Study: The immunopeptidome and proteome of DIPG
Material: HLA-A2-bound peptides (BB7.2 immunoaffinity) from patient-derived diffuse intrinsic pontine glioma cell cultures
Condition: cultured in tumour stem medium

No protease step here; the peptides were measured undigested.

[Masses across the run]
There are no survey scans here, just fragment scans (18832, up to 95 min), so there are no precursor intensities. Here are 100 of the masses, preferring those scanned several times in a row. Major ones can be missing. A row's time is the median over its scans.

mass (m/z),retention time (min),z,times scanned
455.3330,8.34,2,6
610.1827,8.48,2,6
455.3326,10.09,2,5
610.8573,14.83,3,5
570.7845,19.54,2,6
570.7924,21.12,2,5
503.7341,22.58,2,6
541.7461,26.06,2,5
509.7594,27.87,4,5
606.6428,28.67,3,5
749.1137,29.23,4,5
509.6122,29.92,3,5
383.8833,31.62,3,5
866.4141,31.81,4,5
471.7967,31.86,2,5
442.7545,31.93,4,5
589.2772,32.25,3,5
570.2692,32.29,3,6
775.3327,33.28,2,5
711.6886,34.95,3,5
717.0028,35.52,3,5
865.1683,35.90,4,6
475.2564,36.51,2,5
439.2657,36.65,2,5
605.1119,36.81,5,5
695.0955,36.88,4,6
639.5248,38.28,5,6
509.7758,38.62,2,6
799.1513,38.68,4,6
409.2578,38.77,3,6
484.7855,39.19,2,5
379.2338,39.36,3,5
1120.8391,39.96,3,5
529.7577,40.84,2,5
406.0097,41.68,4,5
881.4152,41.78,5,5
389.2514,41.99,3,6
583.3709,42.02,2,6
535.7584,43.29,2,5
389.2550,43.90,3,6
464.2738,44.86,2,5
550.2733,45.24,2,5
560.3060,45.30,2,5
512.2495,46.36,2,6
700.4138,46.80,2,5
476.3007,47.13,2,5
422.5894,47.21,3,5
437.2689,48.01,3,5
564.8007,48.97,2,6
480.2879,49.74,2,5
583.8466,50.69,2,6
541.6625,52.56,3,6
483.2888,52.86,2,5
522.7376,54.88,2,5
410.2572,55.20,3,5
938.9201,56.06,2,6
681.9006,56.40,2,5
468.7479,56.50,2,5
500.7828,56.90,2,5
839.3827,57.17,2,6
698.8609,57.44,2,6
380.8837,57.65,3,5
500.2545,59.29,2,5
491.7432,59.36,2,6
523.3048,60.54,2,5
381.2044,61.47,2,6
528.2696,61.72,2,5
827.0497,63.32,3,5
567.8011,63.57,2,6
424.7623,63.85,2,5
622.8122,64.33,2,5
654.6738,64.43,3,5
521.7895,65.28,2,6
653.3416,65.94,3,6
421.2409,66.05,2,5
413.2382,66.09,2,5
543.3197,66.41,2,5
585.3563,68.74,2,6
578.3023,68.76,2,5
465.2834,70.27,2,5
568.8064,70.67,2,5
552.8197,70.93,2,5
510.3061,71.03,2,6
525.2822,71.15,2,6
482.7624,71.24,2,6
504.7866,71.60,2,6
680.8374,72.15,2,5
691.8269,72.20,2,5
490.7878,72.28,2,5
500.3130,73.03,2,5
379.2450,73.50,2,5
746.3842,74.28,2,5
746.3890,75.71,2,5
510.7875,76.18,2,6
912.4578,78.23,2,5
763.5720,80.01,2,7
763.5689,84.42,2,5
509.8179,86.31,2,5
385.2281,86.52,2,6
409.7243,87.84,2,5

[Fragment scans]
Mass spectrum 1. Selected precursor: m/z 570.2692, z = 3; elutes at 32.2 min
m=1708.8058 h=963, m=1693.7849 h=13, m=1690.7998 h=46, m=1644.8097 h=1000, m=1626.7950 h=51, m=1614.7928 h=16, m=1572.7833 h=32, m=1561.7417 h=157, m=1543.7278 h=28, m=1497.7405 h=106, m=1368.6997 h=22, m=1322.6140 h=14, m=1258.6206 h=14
Putative peptide: [Acetyl]-STRSVSSSSYRRM[Oxidation]F [0.60]
Source protein: Vimentin (VIM, P08670), if the peptide is right
Explained peaks: 1322.6140: y11, 1543.7278: b13, 1258.6206: y11-CH4SO, 1561.7417: y13-H2O, 1708.8058: prec

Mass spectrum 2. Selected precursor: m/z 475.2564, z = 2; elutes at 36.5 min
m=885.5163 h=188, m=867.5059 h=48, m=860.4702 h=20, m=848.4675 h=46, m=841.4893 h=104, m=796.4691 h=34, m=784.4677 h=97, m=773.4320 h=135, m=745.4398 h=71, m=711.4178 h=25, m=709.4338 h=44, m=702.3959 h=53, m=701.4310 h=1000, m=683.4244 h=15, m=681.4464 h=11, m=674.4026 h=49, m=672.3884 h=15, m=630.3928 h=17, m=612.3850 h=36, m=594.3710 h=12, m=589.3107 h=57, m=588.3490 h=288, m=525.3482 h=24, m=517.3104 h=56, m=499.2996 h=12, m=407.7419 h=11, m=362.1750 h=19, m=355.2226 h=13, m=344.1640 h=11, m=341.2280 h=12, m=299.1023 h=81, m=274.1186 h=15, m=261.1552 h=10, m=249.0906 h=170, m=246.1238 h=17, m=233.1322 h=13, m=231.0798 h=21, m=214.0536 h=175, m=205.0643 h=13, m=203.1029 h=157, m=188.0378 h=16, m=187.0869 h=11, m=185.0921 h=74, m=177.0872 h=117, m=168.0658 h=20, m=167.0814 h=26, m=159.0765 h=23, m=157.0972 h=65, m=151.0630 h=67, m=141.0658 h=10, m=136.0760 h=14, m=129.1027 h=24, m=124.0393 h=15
Putative peptide: TM[Oxidation]LARLASA [0.99]
Source protein: Chondroitin sulfate proteoglycan 4 (CSPG4, Q6UVK1)
Explained peaks: 177.0872: y2, 517.3104: y5, 588.3490: y6, 701.4310: y7, 848.4675: y8, 249.0906: b2, 362.1750: b3, 589.3107: b5, 702.3959: b6, 773.4320: b7, 860.4702: b8, 159.0765: y2-H2O, 499.2996: y5-H2O, 683.4244: y7-H2O, 784.4677: y8-CH4SO, 185.0921: b2-CH4SO, 231.0798: b2-H2O, 344.1640: b3-H2O, 709.4338: b7-CH4SO, 796.4691: b8-CH4SO, 674.4026: a6, 745.4398: a7, 341.2280: internal LAR

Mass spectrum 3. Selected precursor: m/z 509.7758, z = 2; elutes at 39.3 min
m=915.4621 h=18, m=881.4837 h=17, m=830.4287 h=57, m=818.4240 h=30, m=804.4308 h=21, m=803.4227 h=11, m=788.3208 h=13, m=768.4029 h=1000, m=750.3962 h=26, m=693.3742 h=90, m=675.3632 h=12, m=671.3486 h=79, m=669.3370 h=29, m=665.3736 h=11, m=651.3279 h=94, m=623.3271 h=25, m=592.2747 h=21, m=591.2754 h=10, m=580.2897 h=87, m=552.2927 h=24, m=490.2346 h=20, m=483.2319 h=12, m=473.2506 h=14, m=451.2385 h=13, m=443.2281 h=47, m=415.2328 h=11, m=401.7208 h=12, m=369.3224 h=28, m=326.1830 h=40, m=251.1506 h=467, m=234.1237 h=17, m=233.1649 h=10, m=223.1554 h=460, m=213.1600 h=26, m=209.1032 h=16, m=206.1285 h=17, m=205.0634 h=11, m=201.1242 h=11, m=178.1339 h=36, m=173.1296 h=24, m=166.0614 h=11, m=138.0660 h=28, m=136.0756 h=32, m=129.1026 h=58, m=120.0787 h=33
Putative peptide: HLPPTFHAV [0.99]
Source protein: Ras GTPase-activating protein 4 (RASA4, O43374) (or a close relative)
Explained peaks: 326.1830: y3, 473.2506: y4, 671.3486: y6, 768.4029: y7, 881.4837: y8, 251.1506: b2, 693.3742: b6, 830.4287: b7, 451.2385: b8^2+, 750.3962: y7-H2O, 675.3632: b6-H2O, 223.1554: a2, 665.3736: a6, 209.1032: internal HA, 443.2281: internal PPTF, 483.2319: internal PTFH, 580.2897: internal PPTFH, 651.3279: internal PPTFHA, 120.0787: F immonium

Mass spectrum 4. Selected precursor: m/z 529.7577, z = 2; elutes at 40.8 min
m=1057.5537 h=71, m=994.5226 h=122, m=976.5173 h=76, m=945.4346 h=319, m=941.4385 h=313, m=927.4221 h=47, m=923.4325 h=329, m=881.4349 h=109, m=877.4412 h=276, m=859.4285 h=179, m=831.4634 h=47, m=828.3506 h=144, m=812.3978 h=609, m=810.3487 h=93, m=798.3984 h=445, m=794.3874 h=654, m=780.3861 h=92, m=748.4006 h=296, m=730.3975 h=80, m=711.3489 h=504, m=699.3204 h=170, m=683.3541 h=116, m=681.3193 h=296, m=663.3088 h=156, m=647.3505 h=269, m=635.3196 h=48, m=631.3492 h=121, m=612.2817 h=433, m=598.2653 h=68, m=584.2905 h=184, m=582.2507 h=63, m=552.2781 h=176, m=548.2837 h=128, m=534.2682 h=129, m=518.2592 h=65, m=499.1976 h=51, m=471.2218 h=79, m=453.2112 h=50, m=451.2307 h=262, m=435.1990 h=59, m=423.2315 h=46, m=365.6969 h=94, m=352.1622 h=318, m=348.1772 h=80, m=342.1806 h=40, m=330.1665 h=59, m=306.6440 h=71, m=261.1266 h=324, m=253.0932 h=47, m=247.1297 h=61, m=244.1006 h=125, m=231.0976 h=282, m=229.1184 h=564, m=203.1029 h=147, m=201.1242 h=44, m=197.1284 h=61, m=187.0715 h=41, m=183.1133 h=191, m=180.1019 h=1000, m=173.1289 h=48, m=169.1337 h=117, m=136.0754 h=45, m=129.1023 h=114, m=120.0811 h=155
Putative peptide: LM[Oxidation]VDHVTEV [0.99]
Source protein: Steroid receptor RNA activator 1 (SRA1, Q9HD15)
Explained peaks: 247.1297: y2, 348.1772: y3, 798.3984: y7, 945.4346: y8, 261.1266: b2, 612.2817: b5, 306.6440: b5^2+, 711.3489: b6, 812.3978: b7, 941.4385: b8, 471.2218: b8^2+, 229.1184: y2-H2O, 330.1665: y3-H2O, 681.3193: y6-H2O, 780.3861: y7-H2O, 881.4349: y8-CH4SO, 927.4221: y8-H2O, 197.1284: b2-CH4SO, 342.1806: b3-H2O, 548.2837: b5-CH4SO, 647.3505: b6-CH4SO, 748.4006: b7-CH4SO, 794.3874: b7-H2O, 877.4412: b8-CH4SO, 923.4325: b8-H2O, 683.3541: a6, 173.1289: internal VT-CO, 183.1133: internal VT-H2O, 201.1242: internal VT, 203.1029: internal TE-CO, 231.0976: internal TE, 253.0932: internal DH, 352.1622: internal VDH, 451.2307: internal VDHV, 453.2112: internal DHVT, 499.1976: internal M[Oxidation]VDH

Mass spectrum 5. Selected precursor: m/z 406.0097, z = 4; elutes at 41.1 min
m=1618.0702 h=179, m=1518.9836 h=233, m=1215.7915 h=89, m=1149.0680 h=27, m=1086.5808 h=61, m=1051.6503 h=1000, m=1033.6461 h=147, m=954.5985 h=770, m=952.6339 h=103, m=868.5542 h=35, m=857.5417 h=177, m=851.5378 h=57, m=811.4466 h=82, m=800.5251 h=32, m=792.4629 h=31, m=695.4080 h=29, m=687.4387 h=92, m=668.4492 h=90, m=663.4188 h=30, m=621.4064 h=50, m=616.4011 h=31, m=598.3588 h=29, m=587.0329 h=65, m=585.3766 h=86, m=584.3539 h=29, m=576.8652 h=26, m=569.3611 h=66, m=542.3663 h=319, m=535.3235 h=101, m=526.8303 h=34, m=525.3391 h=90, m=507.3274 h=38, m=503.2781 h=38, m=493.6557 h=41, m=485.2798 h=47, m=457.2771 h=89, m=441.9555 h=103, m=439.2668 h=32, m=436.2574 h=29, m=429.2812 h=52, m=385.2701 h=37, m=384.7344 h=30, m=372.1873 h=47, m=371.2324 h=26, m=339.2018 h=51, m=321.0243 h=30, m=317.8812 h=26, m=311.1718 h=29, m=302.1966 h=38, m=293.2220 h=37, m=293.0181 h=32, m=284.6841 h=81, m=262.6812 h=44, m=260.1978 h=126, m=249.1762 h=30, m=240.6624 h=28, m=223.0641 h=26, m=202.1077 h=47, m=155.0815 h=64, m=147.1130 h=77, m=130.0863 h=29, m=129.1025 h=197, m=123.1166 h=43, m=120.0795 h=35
Putative peptide: LKQSLPPGLAVKELK [0.99]
Source protein: Large ribosomal subunit protein eL38 (RPL38, P63173)
Explained peaks: 147.1130: y1, 260.1978: y2, 616.4011: y5, 687.4387: y6, 800.5251: y7, 857.5417: y8, 429.2812: y8^2+, 954.5985: y9, 1051.6503: y10, 457.2771: b4, 129.1025: y1-H2O, 130.0863: y1-NH3, 371.2324: y3-H2O, 1033.6461: y10-H2O, 439.2668: b4-H2O, 155.0815: internal PG, 339.2018: internal PGLA, 436.2574: internal PPGLA, 535.3235: internal PPGLAV

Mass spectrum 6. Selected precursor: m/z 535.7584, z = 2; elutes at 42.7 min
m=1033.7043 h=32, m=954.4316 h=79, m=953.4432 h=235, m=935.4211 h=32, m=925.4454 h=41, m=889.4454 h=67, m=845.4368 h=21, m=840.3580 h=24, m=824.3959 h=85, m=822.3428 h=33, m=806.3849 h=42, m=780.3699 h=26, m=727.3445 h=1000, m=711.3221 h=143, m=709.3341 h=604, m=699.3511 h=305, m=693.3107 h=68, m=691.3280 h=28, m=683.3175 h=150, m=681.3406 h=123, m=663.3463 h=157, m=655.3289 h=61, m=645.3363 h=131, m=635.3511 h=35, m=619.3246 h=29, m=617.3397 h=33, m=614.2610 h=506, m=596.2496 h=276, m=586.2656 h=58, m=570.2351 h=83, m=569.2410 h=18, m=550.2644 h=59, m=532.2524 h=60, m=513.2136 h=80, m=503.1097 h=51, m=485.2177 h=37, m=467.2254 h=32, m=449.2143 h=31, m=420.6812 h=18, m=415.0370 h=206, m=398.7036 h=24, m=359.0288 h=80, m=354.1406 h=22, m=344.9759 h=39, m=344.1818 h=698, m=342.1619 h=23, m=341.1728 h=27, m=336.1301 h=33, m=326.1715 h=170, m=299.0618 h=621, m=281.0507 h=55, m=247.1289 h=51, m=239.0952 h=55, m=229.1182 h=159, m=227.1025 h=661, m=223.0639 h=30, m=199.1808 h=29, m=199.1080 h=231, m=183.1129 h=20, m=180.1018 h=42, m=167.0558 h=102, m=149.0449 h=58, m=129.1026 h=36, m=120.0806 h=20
Putative peptide: LM[Oxidation]DHTIPEV [0.98]
Source protein: Syntenin-1 (SDCBP, O00560)
Explained peaks: 247.1289: y2, 344.1818: y3, 513.2136: b4, 614.2610: b5, 727.3445: b6, 824.3959: b7, 953.4432: b8, 229.1182: y2-H2O, 326.1715: y3-H2O, 449.2143: b4-CH4SO, 550.2644: b5-CH4SO, 596.2496: b5-H2O, 663.3463: b6-CH4SO, 709.3341: b6-H2O, 806.3849: b7-H2O, 889.4454: b8-CH4SO, 935.4211: b8-H2O, 485.2177: a4, 586.2656: a5, 699.3511: a6, 925.4454: a8, 199.1080: internal PE-CO, 227.1025: internal PE, 336.1301: internal DHT-H2O, 354.1406: internal DHT, 467.2254: internal DHTI

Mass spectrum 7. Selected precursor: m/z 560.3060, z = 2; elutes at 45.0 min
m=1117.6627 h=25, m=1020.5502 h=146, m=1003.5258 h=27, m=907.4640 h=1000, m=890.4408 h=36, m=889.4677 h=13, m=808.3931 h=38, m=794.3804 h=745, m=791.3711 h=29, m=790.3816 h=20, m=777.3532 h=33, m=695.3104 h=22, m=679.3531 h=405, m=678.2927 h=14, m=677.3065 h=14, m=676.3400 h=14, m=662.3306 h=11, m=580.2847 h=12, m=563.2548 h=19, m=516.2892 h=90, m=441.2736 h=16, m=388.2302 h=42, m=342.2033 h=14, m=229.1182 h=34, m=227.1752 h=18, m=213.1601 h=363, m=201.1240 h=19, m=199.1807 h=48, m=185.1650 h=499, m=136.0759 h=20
Putative peptide: VLIDYQRNV [0.99]
Source protein: Exportin-1 (XPO1, O14980)
Explained peaks: 388.2302: y3, 516.2892: y4, 679.3531: y5, 794.3804: y6, 907.4640: y7, 1020.5502: y8, 213.1601: b2, 441.2736: b4, 662.3306: y5-NH3, 777.3532: y6-NH3, 890.4408: y7-NH3, 1003.5258: y8-NH3, 185.1650: a2, 199.1807: internal LI-CO, 201.1240: internal ID-CO, 227.1752: internal LI, 229.1182: internal ID, 342.2033: internal LID, 563.2548: internal DYQR, 136.0759: Y immonium

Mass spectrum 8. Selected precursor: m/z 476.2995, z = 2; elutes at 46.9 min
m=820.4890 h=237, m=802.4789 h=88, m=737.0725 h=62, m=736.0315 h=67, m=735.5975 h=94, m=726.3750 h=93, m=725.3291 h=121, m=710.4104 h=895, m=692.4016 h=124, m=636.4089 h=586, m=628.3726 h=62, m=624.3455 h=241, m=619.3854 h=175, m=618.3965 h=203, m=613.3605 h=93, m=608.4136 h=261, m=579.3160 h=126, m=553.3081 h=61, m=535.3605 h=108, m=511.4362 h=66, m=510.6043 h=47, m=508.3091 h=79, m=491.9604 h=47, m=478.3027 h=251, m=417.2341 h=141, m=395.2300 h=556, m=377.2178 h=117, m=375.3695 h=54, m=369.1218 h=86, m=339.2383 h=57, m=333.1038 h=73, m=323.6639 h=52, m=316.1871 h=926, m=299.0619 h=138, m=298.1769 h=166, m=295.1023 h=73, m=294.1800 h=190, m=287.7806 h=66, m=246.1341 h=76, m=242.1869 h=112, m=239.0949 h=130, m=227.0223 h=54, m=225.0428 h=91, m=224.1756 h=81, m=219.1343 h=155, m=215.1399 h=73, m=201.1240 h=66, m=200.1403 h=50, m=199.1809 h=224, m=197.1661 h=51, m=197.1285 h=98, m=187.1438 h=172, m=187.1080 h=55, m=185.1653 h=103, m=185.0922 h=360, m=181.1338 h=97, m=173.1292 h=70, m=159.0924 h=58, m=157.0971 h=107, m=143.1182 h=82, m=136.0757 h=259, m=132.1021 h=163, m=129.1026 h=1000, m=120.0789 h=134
Putative peptide: KIPPVTPSI [0.99]
Source protein: Arrestin domain-containing protein 4 (ARRDC4, Q8NCT1)
Explained peaks: 132.1021: y1, 219.1343: y2, 316.1871: y3, 417.2341: y4, 613.3605: y6, 710.4104: y7, 242.1869: b2, 339.2383: b3, 535.3605: b5, 636.4089: b6, 820.4890: b8, 201.1240: y2-H2O, 298.1769: y3-H2O, 692.4016: y7-H2O, 224.1756: b2-H2O, 618.3965: b6-H2O, 619.3854: b6-NH3, 802.4789: b8-H2O, 608.4136: a6, 157.0971: internal PS-CO, 185.0922: internal PS, 197.1285: internal PV, 294.1800: internal PPV, 395.2300: internal PPVT, 579.3160: internal PPVTPS

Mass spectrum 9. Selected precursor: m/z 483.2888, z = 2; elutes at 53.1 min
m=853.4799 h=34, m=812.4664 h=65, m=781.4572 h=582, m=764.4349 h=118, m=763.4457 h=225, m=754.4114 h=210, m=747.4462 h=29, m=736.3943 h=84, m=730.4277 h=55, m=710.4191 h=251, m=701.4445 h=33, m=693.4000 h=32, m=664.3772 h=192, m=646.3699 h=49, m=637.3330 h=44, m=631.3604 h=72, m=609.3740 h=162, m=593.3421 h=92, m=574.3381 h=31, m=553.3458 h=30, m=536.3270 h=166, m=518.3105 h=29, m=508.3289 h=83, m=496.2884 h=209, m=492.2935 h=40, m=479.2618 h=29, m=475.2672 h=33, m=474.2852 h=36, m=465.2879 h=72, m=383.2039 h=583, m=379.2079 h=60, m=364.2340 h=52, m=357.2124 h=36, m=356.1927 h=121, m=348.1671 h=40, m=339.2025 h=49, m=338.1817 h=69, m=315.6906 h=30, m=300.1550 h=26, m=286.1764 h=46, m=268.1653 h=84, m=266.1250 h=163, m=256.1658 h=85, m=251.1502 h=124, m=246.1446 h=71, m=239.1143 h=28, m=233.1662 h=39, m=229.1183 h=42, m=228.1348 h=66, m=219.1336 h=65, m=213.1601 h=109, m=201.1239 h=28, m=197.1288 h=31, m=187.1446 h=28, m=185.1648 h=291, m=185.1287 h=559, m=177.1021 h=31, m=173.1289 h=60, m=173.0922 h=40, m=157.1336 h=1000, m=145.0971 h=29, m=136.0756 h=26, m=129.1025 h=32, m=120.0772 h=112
Putative peptide: ALATLIHQV [0.99]
Source protein: COP9 signalosome complex subunit 7a (COPS7A, Q9UBW8)
Explained peaks: 246.1446: y2, 383.2039: y3, 496.2884: y4, 609.3740: y5, 710.4191: y6, 781.4572: y7, 185.1287: b2, 256.1658: b3, 357.2124: b4, 228.1348: y2-H2O, 229.1183: y2-NH3, 479.2618: y4-NH3, 693.4000: y6-NH3, 763.4457: y7-H2O, 764.4349: y7-NH3, 339.2025: b4-H2O, 157.1336: a2, 474.2852: prec-H2O^2+, 145.0971: internal AT-CO, 173.0922: internal AT, 251.1502: internal IH, 266.1250: internal HQ, 268.1653: internal LAT-H2O, 286.1764: internal LAT, 364.2340: internal LIH, 379.2079: internal IHQ, 492.2935: internal LIHQ

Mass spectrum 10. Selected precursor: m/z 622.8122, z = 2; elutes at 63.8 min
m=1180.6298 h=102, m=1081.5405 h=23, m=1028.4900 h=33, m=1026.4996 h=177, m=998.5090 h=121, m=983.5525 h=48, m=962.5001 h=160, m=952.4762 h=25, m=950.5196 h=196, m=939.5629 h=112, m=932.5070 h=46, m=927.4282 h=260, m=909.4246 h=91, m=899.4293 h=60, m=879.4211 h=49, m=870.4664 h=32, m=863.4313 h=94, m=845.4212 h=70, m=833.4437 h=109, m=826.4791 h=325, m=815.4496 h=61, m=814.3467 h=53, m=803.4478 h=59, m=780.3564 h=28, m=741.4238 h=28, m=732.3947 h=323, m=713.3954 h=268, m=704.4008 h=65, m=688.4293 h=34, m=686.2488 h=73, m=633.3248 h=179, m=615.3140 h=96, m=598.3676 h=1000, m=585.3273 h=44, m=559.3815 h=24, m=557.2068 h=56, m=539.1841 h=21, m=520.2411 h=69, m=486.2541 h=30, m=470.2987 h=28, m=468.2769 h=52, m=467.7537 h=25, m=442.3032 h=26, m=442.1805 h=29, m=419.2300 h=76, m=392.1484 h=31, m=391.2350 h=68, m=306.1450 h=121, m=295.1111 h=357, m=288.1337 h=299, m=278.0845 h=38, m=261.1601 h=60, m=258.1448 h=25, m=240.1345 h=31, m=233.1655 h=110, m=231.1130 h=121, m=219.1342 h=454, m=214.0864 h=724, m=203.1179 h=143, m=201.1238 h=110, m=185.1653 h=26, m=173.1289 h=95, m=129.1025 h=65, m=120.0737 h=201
Putative peptide: FM[Oxidation]FDEKLVTV [0.99]
Source protein: Serine/threonine-protein phosphatase 6 catalytic subunit (PPP6C, O00743)
Explained peaks: 219.1342: y2, 559.3815: y5, 688.4293: y6, 803.4478: y7, 950.5196: y8, 295.1111: b2, 442.1805: b3, 557.2068: b4, 686.2488: b5, 814.3467: b6, 927.4282: b7, 1026.4996: b8, 201.1238: y2-H2O, 932.5070: y8-H2O, 231.1130: b2-CH4SO, 863.4313: b7-CH4SO, 909.4246: b7-H2O, 962.5001: b8-CH4SO, 899.4293: a7, 998.5090: a8, 392.1484: internal FDE, 442.3032: internal KLVT, 470.2987: internal EKLV, 486.2541: internal DEKL, 520.2411: internal FDEK, 539.1841: internal M[Oxidation]FDE

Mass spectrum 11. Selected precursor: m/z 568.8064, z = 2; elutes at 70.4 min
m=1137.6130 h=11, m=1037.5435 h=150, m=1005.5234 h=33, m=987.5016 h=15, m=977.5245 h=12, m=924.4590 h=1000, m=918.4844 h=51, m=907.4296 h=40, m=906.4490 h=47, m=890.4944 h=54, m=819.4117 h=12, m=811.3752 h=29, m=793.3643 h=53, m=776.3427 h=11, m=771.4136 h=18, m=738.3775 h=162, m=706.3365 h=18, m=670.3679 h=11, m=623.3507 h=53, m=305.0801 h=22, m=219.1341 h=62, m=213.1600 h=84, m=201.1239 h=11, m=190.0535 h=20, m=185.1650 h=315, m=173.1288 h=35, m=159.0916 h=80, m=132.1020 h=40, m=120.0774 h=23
Putative peptide: VLWDRTFSL [0.99]
Source protein: Signal transducer and activator of transcription 1-alpha/beta (STAT1, P42224)
Explained peaks: 132.1020: y1, 219.1341: y2, 623.3507: y5, 738.3775: y6, 924.4590: y7, 1037.5435: y8, 213.1600: b2, 670.3679: b5, 771.4136: b6, 918.4844: b7, 1005.5234: b8, 201.1239: y2-H2O, 906.4490: y7-H2O, 907.4296: y7-NH3, 987.5016: b8-H2O, 185.1650: a2, 890.4944: a7, 977.5245: a8, 159.0916: W immonium

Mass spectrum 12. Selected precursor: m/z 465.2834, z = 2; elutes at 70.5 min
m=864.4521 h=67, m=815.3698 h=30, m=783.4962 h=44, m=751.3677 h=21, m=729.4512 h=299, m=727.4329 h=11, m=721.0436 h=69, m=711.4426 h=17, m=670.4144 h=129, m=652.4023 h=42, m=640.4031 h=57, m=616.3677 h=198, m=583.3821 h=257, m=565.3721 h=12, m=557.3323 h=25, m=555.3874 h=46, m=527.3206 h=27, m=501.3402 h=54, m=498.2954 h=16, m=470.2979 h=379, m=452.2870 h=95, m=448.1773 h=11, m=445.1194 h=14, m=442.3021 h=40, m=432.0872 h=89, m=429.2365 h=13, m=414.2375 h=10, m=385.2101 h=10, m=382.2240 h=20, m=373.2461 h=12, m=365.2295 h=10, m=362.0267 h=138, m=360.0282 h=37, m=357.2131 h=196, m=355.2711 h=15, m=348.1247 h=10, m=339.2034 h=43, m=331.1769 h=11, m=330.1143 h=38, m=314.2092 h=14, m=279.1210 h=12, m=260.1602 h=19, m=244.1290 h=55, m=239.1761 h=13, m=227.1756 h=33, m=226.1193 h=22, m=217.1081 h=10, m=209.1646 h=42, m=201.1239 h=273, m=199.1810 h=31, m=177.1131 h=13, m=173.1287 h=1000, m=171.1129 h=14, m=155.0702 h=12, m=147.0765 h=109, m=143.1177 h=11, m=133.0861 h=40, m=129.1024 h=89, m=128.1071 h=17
Putative peptide: SLLDKIIGA [0.99]
Source protein: Caveolae-associated protein 1 (CAVIN1, Q6NZI2)
Explained peaks: 147.0765: y2, 260.1602: y3, 373.2461: y4, 501.3402: y5, 616.3677: y6, 729.4512: y7, 365.2295: y7^2+, 201.1239: b2, 314.2092: b3, 429.2365: b4, 557.3323: b5, 670.4144: b6, 783.4962: b7, 711.4426: y7-H2O, 652.4023: b6-H2O, 173.1287: a2, 143.1177: internal IG-CO, 171.1129: internal IG, 199.1810: internal LL-CO, 227.1756: internal LL, 244.1290: internal DK, 355.2711: internal KII, 357.2131: internal LDK, 470.2979: internal LLDK

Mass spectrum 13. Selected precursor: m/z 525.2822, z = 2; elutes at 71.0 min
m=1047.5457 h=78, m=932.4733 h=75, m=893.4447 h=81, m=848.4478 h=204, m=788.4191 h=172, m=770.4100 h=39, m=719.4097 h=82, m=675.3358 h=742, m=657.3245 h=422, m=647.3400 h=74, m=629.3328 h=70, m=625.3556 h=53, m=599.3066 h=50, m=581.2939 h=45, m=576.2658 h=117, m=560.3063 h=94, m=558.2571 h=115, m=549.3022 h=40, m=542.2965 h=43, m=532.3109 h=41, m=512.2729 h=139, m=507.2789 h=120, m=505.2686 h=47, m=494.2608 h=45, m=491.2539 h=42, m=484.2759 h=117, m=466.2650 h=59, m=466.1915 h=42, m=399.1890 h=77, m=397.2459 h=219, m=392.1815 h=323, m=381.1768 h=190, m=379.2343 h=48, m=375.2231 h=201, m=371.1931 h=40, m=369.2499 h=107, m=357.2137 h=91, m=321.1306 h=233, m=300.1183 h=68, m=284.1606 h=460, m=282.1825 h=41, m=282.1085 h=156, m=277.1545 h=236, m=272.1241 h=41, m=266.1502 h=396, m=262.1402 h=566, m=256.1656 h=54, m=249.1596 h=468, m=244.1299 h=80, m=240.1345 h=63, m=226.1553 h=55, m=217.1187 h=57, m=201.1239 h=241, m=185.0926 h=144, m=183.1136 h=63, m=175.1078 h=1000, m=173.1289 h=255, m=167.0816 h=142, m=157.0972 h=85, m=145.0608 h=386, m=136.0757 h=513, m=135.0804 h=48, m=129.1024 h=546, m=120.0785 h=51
Putative peptide: YLDPSVLSGV [0.99]
Source protein: ADP-ribosylation factor-like protein 6-interacting protein 1 (ARL6IP1, Q15041)
Explained peaks: 175.1078: y2, 262.1402: y3, 375.2231: y4, 277.1545: b2, 392.1815: b3, 576.2658: b5, 675.3358: b6, 788.4191: b7, 932.4733: b9, 157.0972: y2-H2O, 244.1299: y3-H2O, 357.2137: y4-H2O, 558.2571: b5-H2O, 657.3245: b6-H2O, 770.4100: b7-H2O, 249.1596: a2, 647.3400: a6, 145.0608: internal SG, 167.0816: internal PS-H2O, 173.1289: internal LS-CO, 183.1136: internal LS-H2O, 185.0926: internal PS, 201.1239: internal LS, 266.1502: internal PSV-H2O, 282.1085: internal DPS-H2O, 284.1606: internal PSV, 300.1183: internal DPS, 397.2459: internal PSVL, 399.1890: internal DPSV, 484.2759: internal PSVLS, 136.0757: Y immonium

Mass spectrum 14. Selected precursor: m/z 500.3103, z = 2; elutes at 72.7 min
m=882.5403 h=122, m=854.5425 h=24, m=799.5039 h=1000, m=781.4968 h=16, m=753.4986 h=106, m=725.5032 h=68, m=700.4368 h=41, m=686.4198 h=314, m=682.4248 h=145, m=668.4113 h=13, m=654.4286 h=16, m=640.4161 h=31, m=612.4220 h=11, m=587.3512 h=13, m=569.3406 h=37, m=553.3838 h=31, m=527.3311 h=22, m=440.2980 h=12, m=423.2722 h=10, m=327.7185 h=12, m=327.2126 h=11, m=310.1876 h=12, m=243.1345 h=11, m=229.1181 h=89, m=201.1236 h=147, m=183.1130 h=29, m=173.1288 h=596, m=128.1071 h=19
Putative peptide: SIIGRLLEV [0.99]
Source protein: Serine/threonine-protein phosphatase PP1-alpha catalytic subunit (PPP1CA, P62136)
Explained peaks: 686.4198: y6, 799.5039: y7, 201.1236: b2, 527.3311: b5, 640.4161: b6, 753.4986: b7, 882.5403: b8, 229.1181: y2-H2O, 668.4113: y6-H2O, 781.4968: y7-H2O, 183.1130: b2-H2O, 173.1288: a2, 612.4220: a6, 725.5032: a7, 854.5425: a8, 243.1345: internal LE, 327.2126: internal IGR, 440.2980: internal IIGR

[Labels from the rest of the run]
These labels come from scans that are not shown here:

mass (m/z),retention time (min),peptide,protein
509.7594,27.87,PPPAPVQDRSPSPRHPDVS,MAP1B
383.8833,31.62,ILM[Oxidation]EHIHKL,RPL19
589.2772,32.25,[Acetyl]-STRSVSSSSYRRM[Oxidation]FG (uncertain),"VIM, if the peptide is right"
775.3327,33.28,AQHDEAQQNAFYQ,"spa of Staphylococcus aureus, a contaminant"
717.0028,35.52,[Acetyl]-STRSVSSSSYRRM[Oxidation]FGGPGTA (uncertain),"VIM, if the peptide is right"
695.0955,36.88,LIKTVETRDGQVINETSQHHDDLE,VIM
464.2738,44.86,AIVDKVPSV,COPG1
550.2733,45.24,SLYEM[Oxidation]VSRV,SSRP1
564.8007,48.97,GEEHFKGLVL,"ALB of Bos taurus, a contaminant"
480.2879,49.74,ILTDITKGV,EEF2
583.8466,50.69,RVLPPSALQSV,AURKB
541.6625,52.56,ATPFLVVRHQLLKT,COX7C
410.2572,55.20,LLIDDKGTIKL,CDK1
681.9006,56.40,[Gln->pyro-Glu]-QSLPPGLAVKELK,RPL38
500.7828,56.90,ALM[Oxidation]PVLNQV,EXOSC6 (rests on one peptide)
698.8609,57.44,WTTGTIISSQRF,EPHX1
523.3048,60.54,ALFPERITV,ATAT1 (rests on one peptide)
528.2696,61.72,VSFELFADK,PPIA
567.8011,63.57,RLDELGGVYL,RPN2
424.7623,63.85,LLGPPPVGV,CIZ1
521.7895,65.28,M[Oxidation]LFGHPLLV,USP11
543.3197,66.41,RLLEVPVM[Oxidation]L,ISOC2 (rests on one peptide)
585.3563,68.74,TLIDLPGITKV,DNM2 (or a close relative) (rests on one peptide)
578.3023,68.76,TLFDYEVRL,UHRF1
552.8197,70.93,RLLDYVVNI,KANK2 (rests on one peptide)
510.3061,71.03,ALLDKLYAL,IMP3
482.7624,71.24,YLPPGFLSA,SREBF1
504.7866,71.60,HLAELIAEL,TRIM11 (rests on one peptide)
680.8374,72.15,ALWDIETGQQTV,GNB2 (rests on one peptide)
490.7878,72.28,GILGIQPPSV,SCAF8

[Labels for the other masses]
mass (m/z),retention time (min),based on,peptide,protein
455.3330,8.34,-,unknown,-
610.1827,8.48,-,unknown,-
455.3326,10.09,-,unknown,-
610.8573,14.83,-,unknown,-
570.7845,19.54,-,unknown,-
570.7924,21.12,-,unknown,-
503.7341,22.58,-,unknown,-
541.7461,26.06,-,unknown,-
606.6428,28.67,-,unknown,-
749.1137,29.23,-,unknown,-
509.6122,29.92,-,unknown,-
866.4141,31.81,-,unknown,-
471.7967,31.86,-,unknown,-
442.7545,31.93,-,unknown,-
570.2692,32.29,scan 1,[Acetyl]-STRSVSSSSYRRM[Oxidation]F (uncertain),"VIM, if the peptide is right"
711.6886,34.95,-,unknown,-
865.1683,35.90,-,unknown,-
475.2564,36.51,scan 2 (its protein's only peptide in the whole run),TM[Oxidation]LARLASA,CSPG4 (rests on one peptide)
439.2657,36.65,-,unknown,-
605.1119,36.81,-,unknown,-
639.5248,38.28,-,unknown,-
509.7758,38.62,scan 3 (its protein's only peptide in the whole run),HLPPTFHAV,RASA4 (or a close relative) (rests on one peptide)
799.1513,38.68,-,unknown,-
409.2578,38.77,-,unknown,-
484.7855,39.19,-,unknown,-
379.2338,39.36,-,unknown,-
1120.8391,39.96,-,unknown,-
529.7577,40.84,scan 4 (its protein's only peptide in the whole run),LM[Oxidation]VDHVTEV,SRA1 (rests on one peptide)
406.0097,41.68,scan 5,LKQSLPPGLAVKELK,RPL38
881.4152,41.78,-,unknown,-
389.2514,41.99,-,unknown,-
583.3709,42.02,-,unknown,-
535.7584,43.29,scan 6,LM[Oxidation]DHTIPEV,SDCBP
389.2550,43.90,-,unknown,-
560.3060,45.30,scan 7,VLIDYQRNV,XPO1
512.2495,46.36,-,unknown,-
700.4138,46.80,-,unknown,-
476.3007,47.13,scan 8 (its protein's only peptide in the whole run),KIPPVTPSI,ARRDC4 (rests on one peptide)
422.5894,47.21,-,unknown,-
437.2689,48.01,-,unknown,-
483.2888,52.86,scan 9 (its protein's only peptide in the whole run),ALATLIHQV,COPS7A (rests on one peptide)
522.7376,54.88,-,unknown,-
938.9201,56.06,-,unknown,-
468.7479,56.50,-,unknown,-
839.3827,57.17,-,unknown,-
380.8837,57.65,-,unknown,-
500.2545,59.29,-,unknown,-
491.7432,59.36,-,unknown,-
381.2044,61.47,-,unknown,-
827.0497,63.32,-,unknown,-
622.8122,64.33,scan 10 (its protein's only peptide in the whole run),FM[Oxidation]FDEKLVTV,PPP6C (rests on one peptide)
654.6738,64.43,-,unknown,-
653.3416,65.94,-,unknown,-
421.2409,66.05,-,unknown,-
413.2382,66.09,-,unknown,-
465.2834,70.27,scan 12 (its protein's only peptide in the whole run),SLLDKIIGA,CAVIN1 (rests on one peptide)
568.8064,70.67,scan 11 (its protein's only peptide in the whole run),VLWDRTFSL,STAT1 (rests on one peptide)
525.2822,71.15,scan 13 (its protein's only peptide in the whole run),YLDPSVLSGV,ARL6IP1 (rests on one peptide)
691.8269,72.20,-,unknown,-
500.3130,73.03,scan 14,SIIGRLLEV,PPP1CA
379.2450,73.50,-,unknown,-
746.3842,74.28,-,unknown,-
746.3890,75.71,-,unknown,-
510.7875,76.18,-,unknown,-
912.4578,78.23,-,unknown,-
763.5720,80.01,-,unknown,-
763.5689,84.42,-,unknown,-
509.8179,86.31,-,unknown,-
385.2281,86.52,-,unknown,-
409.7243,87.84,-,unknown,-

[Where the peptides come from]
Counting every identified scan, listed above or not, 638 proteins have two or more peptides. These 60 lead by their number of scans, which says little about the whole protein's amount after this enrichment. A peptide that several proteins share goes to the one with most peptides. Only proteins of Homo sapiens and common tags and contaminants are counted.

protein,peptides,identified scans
"Vimentin (VIM, P08670)",72,139
"Tubulin alpha-1B chain (TUBA1B, P68363) (or a close relative)",53,82
"Immunoglobulin G-binding protein A (spa, P38507, Staphylococcus aureus), a common contaminant",43,80
"Tubulin beta chain (TUBB, P07437)",39,55
"Large ribosomal subunit protein eL38 (RPL38, P63173)",11,42
"Actin, cytoplasmic 1 (ACTB, P60709)",28,39
"Elongation factor 1-alpha 1 (EEF1A1, P68104) (or a close relative)",28,39
"Heat shock protein beta-1 (HSPB1, P04792)",17,33
"Heat shock protein HSP 90-beta (HSP90AB1, P08238)",24,27
"Cytochrome c oxidase subunit 7C, mitochondrial (COX7C, P15954)",12,24
"Small ribosomal subunit protein eS17 (RPS17, P08708)",13,22
"Large ribosomal subunit protein eL30 (RPL30, P62888)",6,21
"Nestin (NES, P48681)",17,20
"Heat shock cognate 71 kDa protein (HSPA8, P11142)",16,19
"Reticulocalbin-1 (RCN1, Q15293)",10,19
"Serpin H1 (SERPINH1, P50454)",13,18
"Ubiquitin-ribosomal protein eL40 fusion protein (UBA52, P62987)",9,18
"Cytochrome c oxidase subunit 6B1 (COX6B1, P14854)",5,18
"SEC14-like protein 1 (SEC14L1, Q92503)",7,17
"60 kDa heat shock protein, mitochondrial (HSPD1, P10809)",14,16
"CD99 antigen (CD99, P14209)",10,16
"Elongation factor 2 (EEF2, P13639)",10,16
"Cysteine-rich protein 2 (CRIP2, P52943)",13,14
"HLA class I histocompatibility antigen, C alpha chain (HLA-C, P10321)",12,14
"Alpha-enolase (ENO1, P06733)",8,14
"Synaptic vesicle membrane protein VAT-1 homolog (VAT1, Q99536)",6,14
"Glyceraldehyde-3-phosphate dehydrogenase (GAPDH, P04406)",11,13
"Nesprin-1 (SYNE1, Q8NF91)",9,13
"Small COPII coat GTPase SAR1A (SAR1A, Q9NR31)",9,13
"Histone H4 (H4C1, P62805)",6,13
"Epoxide hydrolase 1 (EPHX1, P07099)",6,13
"Albumin (ALB, P02769, Bos taurus), a common contaminant",11,12
"Annexin A2 (ANXA2, P07355)",9,12
"Receptor-type tyrosine-protein phosphatase zeta (PTPRZ1, P23471)",8,12
"Reticulon-4 (RTN4, Q9NQC3)",8,12
"Large ribosomal subunit protein eL19 (RPL19, P84098)",3,12
"Cyclin-dependent kinase 1 (CDK1, P06493)",3,12
"Keratin, type I cytoskeletal 18 (KRT18, P05783)",9,11
"Microtubule-associated protein 1B (MAP1B, P46821)",8,11
"Histone H2B type 1-D (H2BC5, P58876) (or a close relative)",6,11
"TRPM8 channel-associated factor 1 (TCAF1, Q9Y4C2)",5,11
"Ubiquitin carboxyl-terminal hydrolase 11 (USP11, P51784)",5,11
"Keratin, type II cytoskeletal 7 (KRT7, P08729)",9,10
"Endoplasmic reticulum chaperone BiP (HSPA5, P11021)",9,10
"Clathrin heavy chain 1 (CLTC, Q00610)",9,10
"Immunoglobulin kappa variable 2-40 (IGKV2-40, A0A087WW87)",6,10
"Macrophage migration inhibitory factor (MIF, P14174)",6,10
"Excitatory amino acid transporter 1 (SLC1A3, P43003)",4,10
"Syntenin-1 (SDCBP, O00560)",3,10
"Ataxin-10 (ATXN10, Q9UBB4)",3,10
"Aurora kinase B (AURKB, Q96GD4)",2,10
"Catenin alpha-1 (CTNNA1, P35221)",8,9
"Pyruvate kinase PKM (PKM, P14618)",8,9
"NADH dehydrogenase [ubiquinone] 1 alpha subcomplex assembly factor 2 (NDUFAF2, Q8N183)",8,9
"Small ribosomal subunit protein uS17 (RPS11, P62280)",7,9
"Phosphoglycerate kinase 1 (PGK1, P00558)",6,9
"Calumenin (CALU, O43852)",6,9
"Stearoyl-CoA desaturase (SCD, O00767)",5,9
"Septin-2 (SEPTIN2, Q15019)",4,9
"Myosin light polypeptide 6 (MYL6, P60660)",4,9